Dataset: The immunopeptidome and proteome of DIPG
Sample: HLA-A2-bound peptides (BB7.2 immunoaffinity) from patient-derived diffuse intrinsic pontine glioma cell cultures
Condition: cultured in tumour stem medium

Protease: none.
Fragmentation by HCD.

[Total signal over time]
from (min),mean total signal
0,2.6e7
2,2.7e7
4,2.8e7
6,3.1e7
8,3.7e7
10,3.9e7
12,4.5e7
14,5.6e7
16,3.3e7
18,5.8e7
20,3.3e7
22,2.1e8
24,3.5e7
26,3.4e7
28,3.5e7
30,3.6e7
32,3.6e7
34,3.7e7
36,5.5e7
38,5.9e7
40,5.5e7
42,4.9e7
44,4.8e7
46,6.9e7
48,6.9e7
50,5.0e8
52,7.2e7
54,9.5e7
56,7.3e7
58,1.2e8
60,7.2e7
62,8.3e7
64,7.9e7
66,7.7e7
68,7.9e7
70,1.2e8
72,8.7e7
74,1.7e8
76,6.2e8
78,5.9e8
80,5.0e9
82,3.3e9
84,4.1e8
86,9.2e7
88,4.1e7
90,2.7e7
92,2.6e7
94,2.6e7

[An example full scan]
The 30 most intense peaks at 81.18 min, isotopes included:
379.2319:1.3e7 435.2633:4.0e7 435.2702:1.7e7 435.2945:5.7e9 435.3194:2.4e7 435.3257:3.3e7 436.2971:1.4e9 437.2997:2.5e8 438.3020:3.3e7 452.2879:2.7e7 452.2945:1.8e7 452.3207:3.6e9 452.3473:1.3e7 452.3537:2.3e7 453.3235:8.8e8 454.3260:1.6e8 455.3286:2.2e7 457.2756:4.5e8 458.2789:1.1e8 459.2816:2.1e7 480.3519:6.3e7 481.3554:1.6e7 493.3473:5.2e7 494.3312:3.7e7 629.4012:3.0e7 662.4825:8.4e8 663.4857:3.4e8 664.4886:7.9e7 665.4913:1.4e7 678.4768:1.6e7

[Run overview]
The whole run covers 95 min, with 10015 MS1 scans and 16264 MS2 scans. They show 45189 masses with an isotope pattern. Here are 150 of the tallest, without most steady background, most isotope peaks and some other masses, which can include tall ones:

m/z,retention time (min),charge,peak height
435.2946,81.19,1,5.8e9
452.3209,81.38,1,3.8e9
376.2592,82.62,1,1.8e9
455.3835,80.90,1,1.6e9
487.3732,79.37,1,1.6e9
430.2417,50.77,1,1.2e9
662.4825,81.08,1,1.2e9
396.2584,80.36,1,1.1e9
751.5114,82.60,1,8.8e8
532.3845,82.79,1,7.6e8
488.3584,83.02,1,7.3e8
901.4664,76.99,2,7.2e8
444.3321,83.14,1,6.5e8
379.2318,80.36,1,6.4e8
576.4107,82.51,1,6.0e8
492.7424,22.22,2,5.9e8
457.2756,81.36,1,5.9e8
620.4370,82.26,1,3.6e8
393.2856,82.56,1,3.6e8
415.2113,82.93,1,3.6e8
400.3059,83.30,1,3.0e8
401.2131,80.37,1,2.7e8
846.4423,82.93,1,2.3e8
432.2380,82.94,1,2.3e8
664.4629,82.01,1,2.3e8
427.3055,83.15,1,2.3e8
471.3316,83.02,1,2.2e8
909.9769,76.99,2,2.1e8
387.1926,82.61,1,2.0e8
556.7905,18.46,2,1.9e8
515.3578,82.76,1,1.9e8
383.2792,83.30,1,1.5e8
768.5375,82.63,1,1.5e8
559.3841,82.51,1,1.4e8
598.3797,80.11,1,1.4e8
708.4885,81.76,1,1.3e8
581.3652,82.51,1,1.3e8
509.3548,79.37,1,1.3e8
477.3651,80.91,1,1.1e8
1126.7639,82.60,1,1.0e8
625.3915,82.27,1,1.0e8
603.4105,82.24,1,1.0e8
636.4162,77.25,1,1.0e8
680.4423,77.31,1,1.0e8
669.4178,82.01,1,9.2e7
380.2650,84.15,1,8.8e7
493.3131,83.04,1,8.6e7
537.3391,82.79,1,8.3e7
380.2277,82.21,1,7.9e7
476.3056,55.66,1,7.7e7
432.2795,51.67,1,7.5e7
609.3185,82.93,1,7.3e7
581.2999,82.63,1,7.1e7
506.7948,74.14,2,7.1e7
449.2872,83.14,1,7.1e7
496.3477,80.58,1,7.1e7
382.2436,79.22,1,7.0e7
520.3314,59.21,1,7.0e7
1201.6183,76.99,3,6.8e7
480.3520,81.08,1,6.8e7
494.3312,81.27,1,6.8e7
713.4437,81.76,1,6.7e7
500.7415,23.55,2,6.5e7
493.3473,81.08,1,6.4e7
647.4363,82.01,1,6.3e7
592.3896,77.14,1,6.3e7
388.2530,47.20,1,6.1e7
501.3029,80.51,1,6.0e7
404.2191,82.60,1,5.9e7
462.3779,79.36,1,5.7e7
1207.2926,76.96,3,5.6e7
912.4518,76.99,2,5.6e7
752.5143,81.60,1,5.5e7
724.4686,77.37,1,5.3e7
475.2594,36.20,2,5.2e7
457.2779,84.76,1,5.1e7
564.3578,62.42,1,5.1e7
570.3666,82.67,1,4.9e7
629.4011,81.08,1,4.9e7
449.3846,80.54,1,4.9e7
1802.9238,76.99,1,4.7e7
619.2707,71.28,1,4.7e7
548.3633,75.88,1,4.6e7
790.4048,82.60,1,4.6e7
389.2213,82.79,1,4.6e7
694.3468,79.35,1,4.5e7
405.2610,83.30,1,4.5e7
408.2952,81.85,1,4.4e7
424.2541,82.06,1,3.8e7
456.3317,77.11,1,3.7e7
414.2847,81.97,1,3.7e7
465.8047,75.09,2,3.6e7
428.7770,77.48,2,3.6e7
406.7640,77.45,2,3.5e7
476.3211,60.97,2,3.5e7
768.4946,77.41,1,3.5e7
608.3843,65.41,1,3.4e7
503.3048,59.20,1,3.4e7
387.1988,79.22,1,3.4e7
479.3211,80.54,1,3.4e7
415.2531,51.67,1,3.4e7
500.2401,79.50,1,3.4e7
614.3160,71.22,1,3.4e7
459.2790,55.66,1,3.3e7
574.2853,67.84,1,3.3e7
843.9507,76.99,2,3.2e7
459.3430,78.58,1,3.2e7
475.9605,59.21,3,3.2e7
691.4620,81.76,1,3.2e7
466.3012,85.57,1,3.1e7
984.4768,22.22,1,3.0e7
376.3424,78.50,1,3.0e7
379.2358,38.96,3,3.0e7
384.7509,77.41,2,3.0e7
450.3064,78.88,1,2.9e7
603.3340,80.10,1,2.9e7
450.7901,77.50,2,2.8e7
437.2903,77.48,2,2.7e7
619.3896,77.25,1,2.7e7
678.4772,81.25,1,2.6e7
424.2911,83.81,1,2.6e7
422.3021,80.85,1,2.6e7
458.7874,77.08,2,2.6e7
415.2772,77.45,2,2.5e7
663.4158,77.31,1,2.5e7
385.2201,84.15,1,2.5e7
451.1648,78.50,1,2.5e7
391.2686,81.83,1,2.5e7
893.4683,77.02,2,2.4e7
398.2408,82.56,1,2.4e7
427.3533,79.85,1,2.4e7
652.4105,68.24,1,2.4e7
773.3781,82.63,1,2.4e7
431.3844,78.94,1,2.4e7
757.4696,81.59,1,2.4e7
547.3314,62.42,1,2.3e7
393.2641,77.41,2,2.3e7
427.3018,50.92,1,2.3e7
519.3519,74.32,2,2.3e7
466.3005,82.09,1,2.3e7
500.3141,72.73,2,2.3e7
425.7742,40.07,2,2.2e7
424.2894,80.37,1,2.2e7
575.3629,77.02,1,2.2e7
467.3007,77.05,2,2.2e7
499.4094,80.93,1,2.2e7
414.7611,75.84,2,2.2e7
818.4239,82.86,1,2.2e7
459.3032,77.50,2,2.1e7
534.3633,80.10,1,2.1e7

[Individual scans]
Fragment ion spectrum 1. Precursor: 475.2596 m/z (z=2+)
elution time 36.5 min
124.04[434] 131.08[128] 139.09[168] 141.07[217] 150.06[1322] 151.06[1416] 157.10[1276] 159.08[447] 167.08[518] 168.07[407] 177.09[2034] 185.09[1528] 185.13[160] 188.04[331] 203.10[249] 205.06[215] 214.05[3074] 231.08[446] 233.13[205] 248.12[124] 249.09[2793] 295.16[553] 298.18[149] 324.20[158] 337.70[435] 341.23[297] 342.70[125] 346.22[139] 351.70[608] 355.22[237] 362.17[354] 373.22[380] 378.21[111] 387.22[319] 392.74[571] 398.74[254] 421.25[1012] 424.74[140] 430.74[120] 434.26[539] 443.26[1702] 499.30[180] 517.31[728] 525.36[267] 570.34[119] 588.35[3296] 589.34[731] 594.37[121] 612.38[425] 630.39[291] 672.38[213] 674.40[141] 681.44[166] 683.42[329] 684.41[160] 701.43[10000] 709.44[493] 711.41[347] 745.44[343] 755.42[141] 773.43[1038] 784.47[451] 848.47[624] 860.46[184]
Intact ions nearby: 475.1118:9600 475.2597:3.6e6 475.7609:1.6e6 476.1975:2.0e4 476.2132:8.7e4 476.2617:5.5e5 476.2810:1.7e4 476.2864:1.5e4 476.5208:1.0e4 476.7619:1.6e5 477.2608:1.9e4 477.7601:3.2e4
Candidates:
  TM[Oxidation]LARLASA (99%)
Marked peaks: y7 701.43, y6 588.35, b2 249.09, y2 177.09, precursor-64^2+ 443.26, b2-64 185.09, b7 773.43, y5 517.31, y8 848.47, b6^2+ 351.70, y8-64^2+ 392.74, b5^2+ 295.16, b7-64 709.44, y8-64 784.47, y2-18 159.08, b2-18 231.08, b3 362.17, a7 745.44, y7-18 683.42, b7^2+ 387.22, LAR internal 341.23, b8 860.46, y5-18 499.30, LA internal 185.13, y7-17 684.41, b3-64 298.18, b7-18 755.42, y8^2+ 424.74, b6-18^2+ 342.70, y3 248.12, b8^2+ 430.74, y6-18 570.34, b7-18^2+ 378.21

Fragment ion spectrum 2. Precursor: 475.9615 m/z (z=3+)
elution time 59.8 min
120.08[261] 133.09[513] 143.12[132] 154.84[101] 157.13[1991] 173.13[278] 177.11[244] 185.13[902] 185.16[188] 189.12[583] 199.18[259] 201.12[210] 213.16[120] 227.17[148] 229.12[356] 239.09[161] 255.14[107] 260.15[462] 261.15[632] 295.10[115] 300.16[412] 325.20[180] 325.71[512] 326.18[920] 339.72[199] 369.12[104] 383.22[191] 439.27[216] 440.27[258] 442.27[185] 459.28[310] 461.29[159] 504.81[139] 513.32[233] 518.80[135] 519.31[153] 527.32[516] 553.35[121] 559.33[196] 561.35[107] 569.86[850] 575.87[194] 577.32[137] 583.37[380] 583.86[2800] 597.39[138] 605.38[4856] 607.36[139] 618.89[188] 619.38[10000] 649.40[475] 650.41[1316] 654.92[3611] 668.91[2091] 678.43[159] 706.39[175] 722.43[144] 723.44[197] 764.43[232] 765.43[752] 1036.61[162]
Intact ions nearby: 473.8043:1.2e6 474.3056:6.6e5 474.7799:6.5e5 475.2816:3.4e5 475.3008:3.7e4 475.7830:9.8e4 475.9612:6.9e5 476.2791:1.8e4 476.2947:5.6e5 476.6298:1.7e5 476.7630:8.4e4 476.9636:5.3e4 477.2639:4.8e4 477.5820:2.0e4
Candidates:
  VLFRGGPRGLLAVA (90%)
Marked peaks: b12^2+ 619.38, b11^2+ 583.86, b13^2+ 668.91, LA-28 internal 157.13, LA internal 185.13, y2 189.12, b10^2+ 527.32, imm. F 120.08, LL-28 internal 199.18, a2 185.16, b8^2+ 442.27, b10-17 1036.61, b10-17^2+ M+1 519.31, LL internal 227.17, y12^2+ 607.36, b10-17^2+ 518.80, b2 213.16

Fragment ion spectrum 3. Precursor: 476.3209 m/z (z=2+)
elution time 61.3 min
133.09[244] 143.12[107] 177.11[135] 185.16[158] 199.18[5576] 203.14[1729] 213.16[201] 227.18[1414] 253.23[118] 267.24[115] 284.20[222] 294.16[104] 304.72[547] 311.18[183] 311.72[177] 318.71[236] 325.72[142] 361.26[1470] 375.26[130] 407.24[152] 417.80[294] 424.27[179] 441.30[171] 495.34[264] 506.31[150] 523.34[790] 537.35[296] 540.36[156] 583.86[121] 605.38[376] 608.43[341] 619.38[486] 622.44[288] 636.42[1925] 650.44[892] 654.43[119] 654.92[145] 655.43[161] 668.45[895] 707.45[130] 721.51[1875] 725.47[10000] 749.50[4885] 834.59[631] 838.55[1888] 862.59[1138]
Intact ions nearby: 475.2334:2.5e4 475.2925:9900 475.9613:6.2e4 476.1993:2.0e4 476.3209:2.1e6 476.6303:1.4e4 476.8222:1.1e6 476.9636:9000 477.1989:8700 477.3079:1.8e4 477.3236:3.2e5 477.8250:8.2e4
Candidates:
  LLGPRLVLA (99%)
Marked peaks: y7 725.47, a2 199.18, b7 749.50, y8 838.55, a7 721.51, y2 203.14, b2 227.18, b8 862.59, y6 668.45, b6 650.44, a8 834.59, b5 537.35, a6 622.44, b3 284.20, LV internal 213.16, GPR internal 311.18, LGPR internal 424.27, LV-28 internal 185.16, b6^2+ 325.72, b7^2+ 375.26

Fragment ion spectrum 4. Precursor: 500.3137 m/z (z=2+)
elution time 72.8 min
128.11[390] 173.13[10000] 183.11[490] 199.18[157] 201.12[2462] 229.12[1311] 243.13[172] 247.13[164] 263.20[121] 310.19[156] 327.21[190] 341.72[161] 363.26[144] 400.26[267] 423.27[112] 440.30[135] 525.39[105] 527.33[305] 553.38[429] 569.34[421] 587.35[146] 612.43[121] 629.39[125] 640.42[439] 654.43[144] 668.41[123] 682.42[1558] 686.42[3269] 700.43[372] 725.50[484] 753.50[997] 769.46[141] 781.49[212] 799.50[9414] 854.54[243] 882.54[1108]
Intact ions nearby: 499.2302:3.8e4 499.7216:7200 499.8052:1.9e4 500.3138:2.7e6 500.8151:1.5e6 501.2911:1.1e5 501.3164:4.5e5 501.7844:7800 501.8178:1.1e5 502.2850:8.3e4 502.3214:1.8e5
Candidates:
  SIIGRLLEV (99%)
Marked peaks: a2 173.13, y7 799.50, y6 686.42, b2 201.12, y2-18 229.12, b8 882.54, b7 753.50, b2-18 183.11, a7 725.50, b6 640.42, b5 527.33, y7^2+ 400.26, a8 854.54, y7-18 781.49, IGR internal 327.21, LE internal 243.13, y2 247.13, IIGR internal 440.30, y5 629.39, y6-18 668.41

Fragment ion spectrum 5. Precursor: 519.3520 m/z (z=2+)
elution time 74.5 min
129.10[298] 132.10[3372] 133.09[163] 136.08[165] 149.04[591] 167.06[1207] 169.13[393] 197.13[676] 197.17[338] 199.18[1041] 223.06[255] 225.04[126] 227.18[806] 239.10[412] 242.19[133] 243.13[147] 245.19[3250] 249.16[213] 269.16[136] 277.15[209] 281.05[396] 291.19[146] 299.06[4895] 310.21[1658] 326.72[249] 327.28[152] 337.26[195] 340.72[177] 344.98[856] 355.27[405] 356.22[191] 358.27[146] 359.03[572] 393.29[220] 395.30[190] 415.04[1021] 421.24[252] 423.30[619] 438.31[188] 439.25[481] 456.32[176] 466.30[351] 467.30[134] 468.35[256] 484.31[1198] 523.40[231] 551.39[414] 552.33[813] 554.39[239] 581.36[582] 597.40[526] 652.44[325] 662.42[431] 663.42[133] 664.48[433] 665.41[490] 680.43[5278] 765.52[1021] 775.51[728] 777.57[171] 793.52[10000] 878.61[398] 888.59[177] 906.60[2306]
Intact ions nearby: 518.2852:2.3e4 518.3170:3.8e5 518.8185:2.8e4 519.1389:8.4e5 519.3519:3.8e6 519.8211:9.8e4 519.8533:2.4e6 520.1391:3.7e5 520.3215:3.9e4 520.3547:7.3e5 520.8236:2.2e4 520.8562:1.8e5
Candidates:
  KLLEPVLLL (99%)
Marked peaks: b7 793.52, b6 680.43, y1 132.10, y2 245.19, b8 906.60, PVL internal 310.21, b4 484.31, a7 765.52, y2-18 227.18, b7-18 775.51, PV internal 197.13, PVLL internal 423.30, b5 581.36, LEPV internal 439.25, b6-18 662.42, b3 355.27, a8 878.61, PV-28 internal 169.13, b4-18 466.30, a6 652.44, y5 554.39, b3-18 337.26, LLE internal 356.22, b6^2+ 340.72, b8-18 888.59, a3 327.28, LE internal 243.13, y3 358.27, b5^2+ 291.19, b2 242.19

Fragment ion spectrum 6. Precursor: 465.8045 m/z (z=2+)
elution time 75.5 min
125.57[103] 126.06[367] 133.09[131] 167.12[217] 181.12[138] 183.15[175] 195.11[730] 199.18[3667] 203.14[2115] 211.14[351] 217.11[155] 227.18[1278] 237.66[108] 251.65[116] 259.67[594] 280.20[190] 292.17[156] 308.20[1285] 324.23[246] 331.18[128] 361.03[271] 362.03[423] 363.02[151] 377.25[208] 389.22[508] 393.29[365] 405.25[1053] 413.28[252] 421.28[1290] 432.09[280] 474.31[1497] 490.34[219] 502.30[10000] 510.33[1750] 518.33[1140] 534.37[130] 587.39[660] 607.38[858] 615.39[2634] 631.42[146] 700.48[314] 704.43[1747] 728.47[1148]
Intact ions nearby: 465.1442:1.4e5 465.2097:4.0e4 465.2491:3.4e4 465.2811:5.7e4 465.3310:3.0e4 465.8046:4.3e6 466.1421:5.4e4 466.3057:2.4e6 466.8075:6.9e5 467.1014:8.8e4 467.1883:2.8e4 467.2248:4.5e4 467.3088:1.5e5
Candidates:
  LLPPPPLLA (99%)
Marked peaks: PPPPL internal 502.30, a2 199.18, b6 615.39, y2 203.14, y5 510.33, y7 704.43, b4 421.28, LPP internal 308.20, b2 227.18, b7 728.47, b5 518.33, LPPP internal 405.25, y6 607.38, PP internal 195.11, a6 587.39, PPPP internal 389.22, a4 393.29, LP internal 211.14, a7 700.48, y4 413.28, b3 324.23, a5 490.34, PP-28 internal 167.12, LP-28 internal 183.15, PPP internal 292.17

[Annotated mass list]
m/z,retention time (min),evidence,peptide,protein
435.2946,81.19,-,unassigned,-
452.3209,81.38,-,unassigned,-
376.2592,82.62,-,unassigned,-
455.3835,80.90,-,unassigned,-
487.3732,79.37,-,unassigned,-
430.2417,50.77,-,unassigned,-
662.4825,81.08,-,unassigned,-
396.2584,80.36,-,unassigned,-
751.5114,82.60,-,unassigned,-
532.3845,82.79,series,"probably a PEG-type polymer or detergent, in a series 44.026 Da apart in neutral mass",-
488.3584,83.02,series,"probably a PEG-type polymer or detergent, in a series 44.026 Da apart in neutral mass",-
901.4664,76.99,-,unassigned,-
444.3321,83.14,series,"probably a PEG-type polymer or detergent, in a series 44.026 Da apart in neutral mass",-
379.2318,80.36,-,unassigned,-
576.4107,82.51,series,"probably a PEG-type polymer or detergent, in a series 44.026 Da apart in neutral mass",-
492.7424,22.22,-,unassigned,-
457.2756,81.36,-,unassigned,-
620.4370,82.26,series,"probably a PEG-type polymer or detergent, in a series 44.026 Da apart in neutral mass",-
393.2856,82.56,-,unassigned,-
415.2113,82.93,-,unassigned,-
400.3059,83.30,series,"probably a PEG-type polymer or detergent, in a series 44.026 Da apart in neutral mass",-
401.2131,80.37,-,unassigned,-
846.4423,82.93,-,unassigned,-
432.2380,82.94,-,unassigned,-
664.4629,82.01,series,"probably a PEG-type polymer or detergent, in a series 44.026 Da apart in neutral mass",-
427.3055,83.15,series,"probably a PEG-type polymer or detergent, in a series 44.026 Da apart in neutral mass",-
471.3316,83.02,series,"probably a PEG-type polymer or detergent, in a series 44.026 Da apart in neutral mass",-
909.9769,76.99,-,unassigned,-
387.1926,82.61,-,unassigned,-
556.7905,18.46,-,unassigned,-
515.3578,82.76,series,"probably a PEG-type polymer or detergent, in a series 44.026 Da apart in neutral mass",-
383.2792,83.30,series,"probably a PEG-type polymer or detergent, in a series 44.026 Da apart in neutral mass",-
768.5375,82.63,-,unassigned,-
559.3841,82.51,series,"probably a PEG-type polymer or detergent, in a series 44.026 Da apart in neutral mass",-
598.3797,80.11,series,"probably a PEG-type polymer or detergent, in a series 44.026 Da apart in neutral mass",-
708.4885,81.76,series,"probably a PEG-type polymer or detergent, in a series 44.026 Da apart in neutral mass",-
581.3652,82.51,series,"probably a PEG-type polymer or detergent, in a series 44.026 Da apart in neutral mass",-
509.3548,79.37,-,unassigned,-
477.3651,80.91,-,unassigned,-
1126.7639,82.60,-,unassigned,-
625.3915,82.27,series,"probably a PEG-type polymer or detergent, in a series 44.026 Da apart in neutral mass",-
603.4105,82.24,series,"probably a PEG-type polymer or detergent, in a series 44.026 Da apart in neutral mass",-
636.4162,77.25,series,"probably a PEG-type polymer or detergent, in a series 44.026 Da apart in neutral mass",-
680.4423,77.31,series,"probably a PEG-type polymer or detergent, in a series 44.026 Da apart in neutral mass",-
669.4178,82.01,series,"probably a PEG-type polymer or detergent, in a series 44.026 Da apart in neutral mass",-
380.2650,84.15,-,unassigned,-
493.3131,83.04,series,"probably a PEG-type polymer or detergent, in a series 44.026 Da apart in neutral mass",-
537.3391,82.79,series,"probably a PEG-type polymer or detergent, in a series 44.026 Da apart in neutral mass",-
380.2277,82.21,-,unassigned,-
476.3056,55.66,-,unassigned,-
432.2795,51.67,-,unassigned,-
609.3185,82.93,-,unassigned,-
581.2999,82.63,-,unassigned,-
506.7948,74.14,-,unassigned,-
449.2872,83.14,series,"probably a PEG-type polymer or detergent, in a series 44.026 Da apart in neutral mass",-
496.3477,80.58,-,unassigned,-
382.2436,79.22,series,"probably a PEG-type polymer or detergent, in a series 44.026 Da apart in neutral mass",-
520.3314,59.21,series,"probably a PEG-type polymer or detergent, in a series 44.026 Da apart in neutral mass",-
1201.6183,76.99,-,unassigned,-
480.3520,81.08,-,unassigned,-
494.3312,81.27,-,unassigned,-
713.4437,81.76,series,"probably a PEG-type polymer or detergent, in a series 44.026 Da apart in neutral mass",-
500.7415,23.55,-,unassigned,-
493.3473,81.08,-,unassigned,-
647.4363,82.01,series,"probably a PEG-type polymer or detergent, in a series 44.026 Da apart in neutral mass",-
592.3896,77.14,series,"probably a PEG-type polymer or detergent, in a series 44.026 Da apart in neutral mass",-
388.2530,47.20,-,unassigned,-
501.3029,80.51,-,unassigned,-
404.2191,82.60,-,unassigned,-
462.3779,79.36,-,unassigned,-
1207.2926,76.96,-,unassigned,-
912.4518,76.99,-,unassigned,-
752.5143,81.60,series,"probably a PEG-type polymer or detergent, in a series 44.026 Da apart in neutral mass",-
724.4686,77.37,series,"probably a PEG-type polymer or detergent, in a series 44.026 Da apart in neutral mass",-
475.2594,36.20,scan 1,TM[Oxidation]LARLASA,CSPG4
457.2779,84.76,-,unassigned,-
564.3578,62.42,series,"probably a PEG-type polymer or detergent, in a series 44.026 Da apart in neutral mass",-
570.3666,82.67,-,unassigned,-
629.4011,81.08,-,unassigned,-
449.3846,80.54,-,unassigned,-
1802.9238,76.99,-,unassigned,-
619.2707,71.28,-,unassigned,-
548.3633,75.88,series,"probably a PEG-type polymer or detergent, in a series 44.026 Da apart in neutral mass",-
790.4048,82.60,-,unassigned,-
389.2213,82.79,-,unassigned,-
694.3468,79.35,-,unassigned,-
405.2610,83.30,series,"probably a PEG-type polymer or detergent, in a series 44.026 Da apart in neutral mass",-
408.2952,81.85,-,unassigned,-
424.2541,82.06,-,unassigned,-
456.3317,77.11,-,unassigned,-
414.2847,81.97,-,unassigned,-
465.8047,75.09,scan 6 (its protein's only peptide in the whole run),LLPPPPLLA,ASTN2 (rests on one peptide)
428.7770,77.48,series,"probably a PEG-type polymer or detergent, in a series 44.026 Da apart in neutral mass",-
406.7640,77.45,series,"probably a PEG-type polymer or detergent, in a series 44.026 Da apart in neutral mass",-
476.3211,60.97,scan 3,LLGPRLVLA,TMED10
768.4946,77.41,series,"probably a PEG-type polymer or detergent, in a series 44.026 Da apart in neutral mass",-
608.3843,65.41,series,"probably a PEG-type polymer or detergent, in a series 44.026 Da apart in neutral mass",-
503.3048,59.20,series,"probably a PEG-type polymer or detergent, in a series 44.026 Da apart in neutral mass",-
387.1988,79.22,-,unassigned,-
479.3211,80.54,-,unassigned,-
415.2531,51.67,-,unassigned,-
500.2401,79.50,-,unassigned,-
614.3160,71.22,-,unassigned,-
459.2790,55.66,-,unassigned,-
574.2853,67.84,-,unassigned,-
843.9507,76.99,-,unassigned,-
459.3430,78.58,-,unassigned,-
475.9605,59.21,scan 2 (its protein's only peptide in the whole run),VLFRGGPRGLLAVA,SSR1 (rests on one peptide)
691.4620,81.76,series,"probably a PEG-type polymer or detergent, in a series 44.026 Da apart in neutral mass",-
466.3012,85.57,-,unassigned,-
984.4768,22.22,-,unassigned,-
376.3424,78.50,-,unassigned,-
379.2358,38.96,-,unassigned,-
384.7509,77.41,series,"probably a PEG-type polymer or detergent, in a series 44.026 Da apart in neutral mass",-
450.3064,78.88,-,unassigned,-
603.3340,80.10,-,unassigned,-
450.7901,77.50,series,"probably a PEG-type polymer or detergent, in a series 44.026 Da apart in neutral mass",-
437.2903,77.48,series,"probably a PEG-type polymer or detergent, in a series 44.026 Da apart in neutral mass",-
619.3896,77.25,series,"probably a PEG-type polymer or detergent, in a series 44.026 Da apart in neutral mass",-
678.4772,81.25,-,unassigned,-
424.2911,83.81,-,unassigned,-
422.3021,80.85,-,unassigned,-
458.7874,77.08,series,"probably a PEG-type polymer or detergent, in a series 44.026 Da apart in neutral mass",-
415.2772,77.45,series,"probably a PEG-type polymer or detergent, in a series 44.026 Da apart in neutral mass",-
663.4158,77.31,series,"probably a PEG-type polymer or detergent, in a series 44.026 Da apart in neutral mass",-
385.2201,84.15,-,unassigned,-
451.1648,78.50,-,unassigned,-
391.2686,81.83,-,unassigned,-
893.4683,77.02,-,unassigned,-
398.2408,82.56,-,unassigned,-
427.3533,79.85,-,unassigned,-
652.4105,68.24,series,"probably a PEG-type polymer or detergent, in a series 44.026 Da apart in neutral mass",-
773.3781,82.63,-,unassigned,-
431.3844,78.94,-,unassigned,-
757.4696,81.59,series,"probably a PEG-type polymer or detergent, in a series 44.026 Da apart in neutral mass",-
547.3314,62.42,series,"probably a PEG-type polymer or detergent, in a series 44.026 Da apart in neutral mass",-
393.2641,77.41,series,"probably a PEG-type polymer or detergent, in a series 44.026 Da apart in neutral mass",-
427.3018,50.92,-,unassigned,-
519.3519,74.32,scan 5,KLLEPVLLL,RPS16
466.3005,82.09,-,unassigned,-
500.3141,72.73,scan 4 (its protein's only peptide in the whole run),SIIGRLLEV,PPP1CA (rests on one peptide)
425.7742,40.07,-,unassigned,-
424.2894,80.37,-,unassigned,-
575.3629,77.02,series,"probably a PEG-type polymer or detergent, in a series 44.026 Da apart in neutral mass",-
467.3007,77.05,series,"probably a PEG-type polymer or detergent, in a series 44.026 Da apart in neutral mass",-
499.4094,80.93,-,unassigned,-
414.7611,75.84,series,"probably a PEG-type polymer or detergent, in a series 44.026 Da apart in neutral mass",-
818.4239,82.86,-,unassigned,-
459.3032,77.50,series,"probably a PEG-type polymer or detergent, in a series 44.026 Da apart in neutral mass",-
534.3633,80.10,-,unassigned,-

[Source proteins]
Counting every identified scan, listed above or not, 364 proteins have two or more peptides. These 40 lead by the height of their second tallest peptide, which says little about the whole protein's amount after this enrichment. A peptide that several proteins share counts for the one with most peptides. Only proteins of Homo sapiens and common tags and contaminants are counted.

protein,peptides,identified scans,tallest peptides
"Insulin-like growth factor-binding protein-like 1 (IGFBPL1, Q8WX77)",3,5,1.9e7 6.5e6 4.3e6
"Immunoglobulin kappa variable 2-40 (IGKV2-40, A0A087WW87)",6,13,7.9e6 3.9e6 1.5e6
"Cyclin-I (CCNI, Q14094)",2,3,5.1e6 3.9e6
"Cytochrome c oxidase subunit 2 (MT-CO2, P00403)",5,10,7.3e6 3.7e6 1.3e5
"Proliferating cell nuclear antigen (PCNA, P12004)",2,5,2.9e6 2.8e6
"Histone H4 (H4C1, P62805)",7,26,1.0e7 2.7e6 8.7e5
"Actin, cytoplasmic 1 (ACTB, P60709) (or a close relative)",21,45,8.8e6 2.6e6 1.7e6
"Immunoglobulin G-binding protein A (spa, P38507, Staphylococcus aureus), a common contaminant",11,20,4.4e6 2.3e6 1.4e6
"Large ribosomal subunit protein eL27 (RPL27, P61353)",3,8,6.7e6 2.0e6 2.6e5
"Transmembrane emp24 domain-containing protein 10 (TMED10, P49755)",2,9,3.5e7 1.7e6
"Histone H2B type 1-D (H2BC5, P58876) (or a close relative)",7,13,6.4e6 1.6e6 5.1e5
"Heterogeneous nuclear ribonucleoproteins A2/B1 (HNRNPA2B1, P22626)",9,10,2.8e6 1.6e6 2.1e5
"Alpha-1-antiproteinase (SERPINA1, P34955, Bos taurus), a common contaminant",5,9,2.5e6 1.6e6 2.7e5
"Histone H2A type 1-D (H2AC7, P20671) (or a close relative)",4,5,1.9e6 1.4e6 1.6e5
"Phospholipid-transporting ATPase ABCA1 (ABCA1, O95477)",2,3,2.4e6 1.4e6
"TRPM8 channel-associated factor 1 (TCAF1, Q9Y4C2)",2,3,7.7e6 1.3e6
"Tubulin beta chain (TUBB, P07437) (or a close relative)",16,35,2.0e6 1.2e6 1.2e6
"Ran GTPase-activating protein 1 (RANGAP1, P46060)",2,4,3.5e6 1.2e6
"L-lactate dehydrogenase A chain (LDHA, P00338)",8,11,1.5e6 1.1e6 7.4e5
"Fatty acid synthase (FASN, P49327)",8,9,1.2e6 1.1e6 2.6e5
"MAP kinase-activating death domain protein (MADD, Q8WXG6)",2,6,1.8e6 1.1e6
"ORM1-like protein 3 (ORMDL3, Q8N138)",2,6,3.8e6 1.1e6
"DNA polymerase alpha subunit B (POLA2, Q14181)",2,3,1.4e6 1.1e6
"Small ribosomal subunit protein eS7 (RPS7, P62081)",4,6,1.2e6 1.0e6 9.2e4
"Ataxin-10 (ATXN10, Q9UBB4)",5,9,2.7e6 9.8e5 2.5e5
"Eukaryotic translation initiation factor 3 subunit C-like protein (EIF3CL, B5ME19) (or a close relative)",2,3,2.0e6 9.0e5
"Protein transport protein Sec61 subunit gamma (SEC61G, P60059)",3,10,1.7e6 8.9e5 1.6e5
"Peptidyl-prolyl cis-trans isomerase A (PPIA, P62937)",5,9,8.6e6 8.9e5 2.1e5
"Cytochrome c oxidase subunit 7C, mitochondrial (COX7C, P15954)",4,5,9.1e5 8.8e5 1.3e5
"Alpha-enolase (ENO1, P06733)",7,18,2.5e6 8.6e5 3.7e5
"Glyceraldehyde-3-phosphate dehydrogenase (GAPDH, P04406)",11,15,9.7e5 8.3e5 7.1e5
"26S proteasome non-ATPase regulatory subunit 14 (PSMD14, O00487)",2,4,4.5e6 8.2e5
"Vimentin (VIM, P08670)",15,17,1.1e6 7.9e5 6.6e5
"Non-POU domain-containing octamer-binding protein (NONO, Q15233)",4,7,9.4e5 7.9e5 4.8e5
"T-complex protein 1 subunit beta (CCT2, P78371)",3,6,5.4e6 7.9e5 8.3e4
"SEC14-like protein 1 (SEC14L1, Q92503)",2,8,1.1e7 7.7e5
"Tubulin alpha-1B chain (TUBA1B, P68363) (or a close relative)",14,20,2.4e6 7.5e5 5.4e5
"F-box only protein 21 (FBXO21, O94952)",3,4,7.7e5 7.5e5 1.3e5
"Endoplasmic reticulum chaperone BiP (HSPA5, P11021)",13,15,1.1e6 7.2e5 2.5e5
"Cip1-interacting zinc finger protein (CIZ1, Q9ULV3)",2,6,1.3e6 6.8e5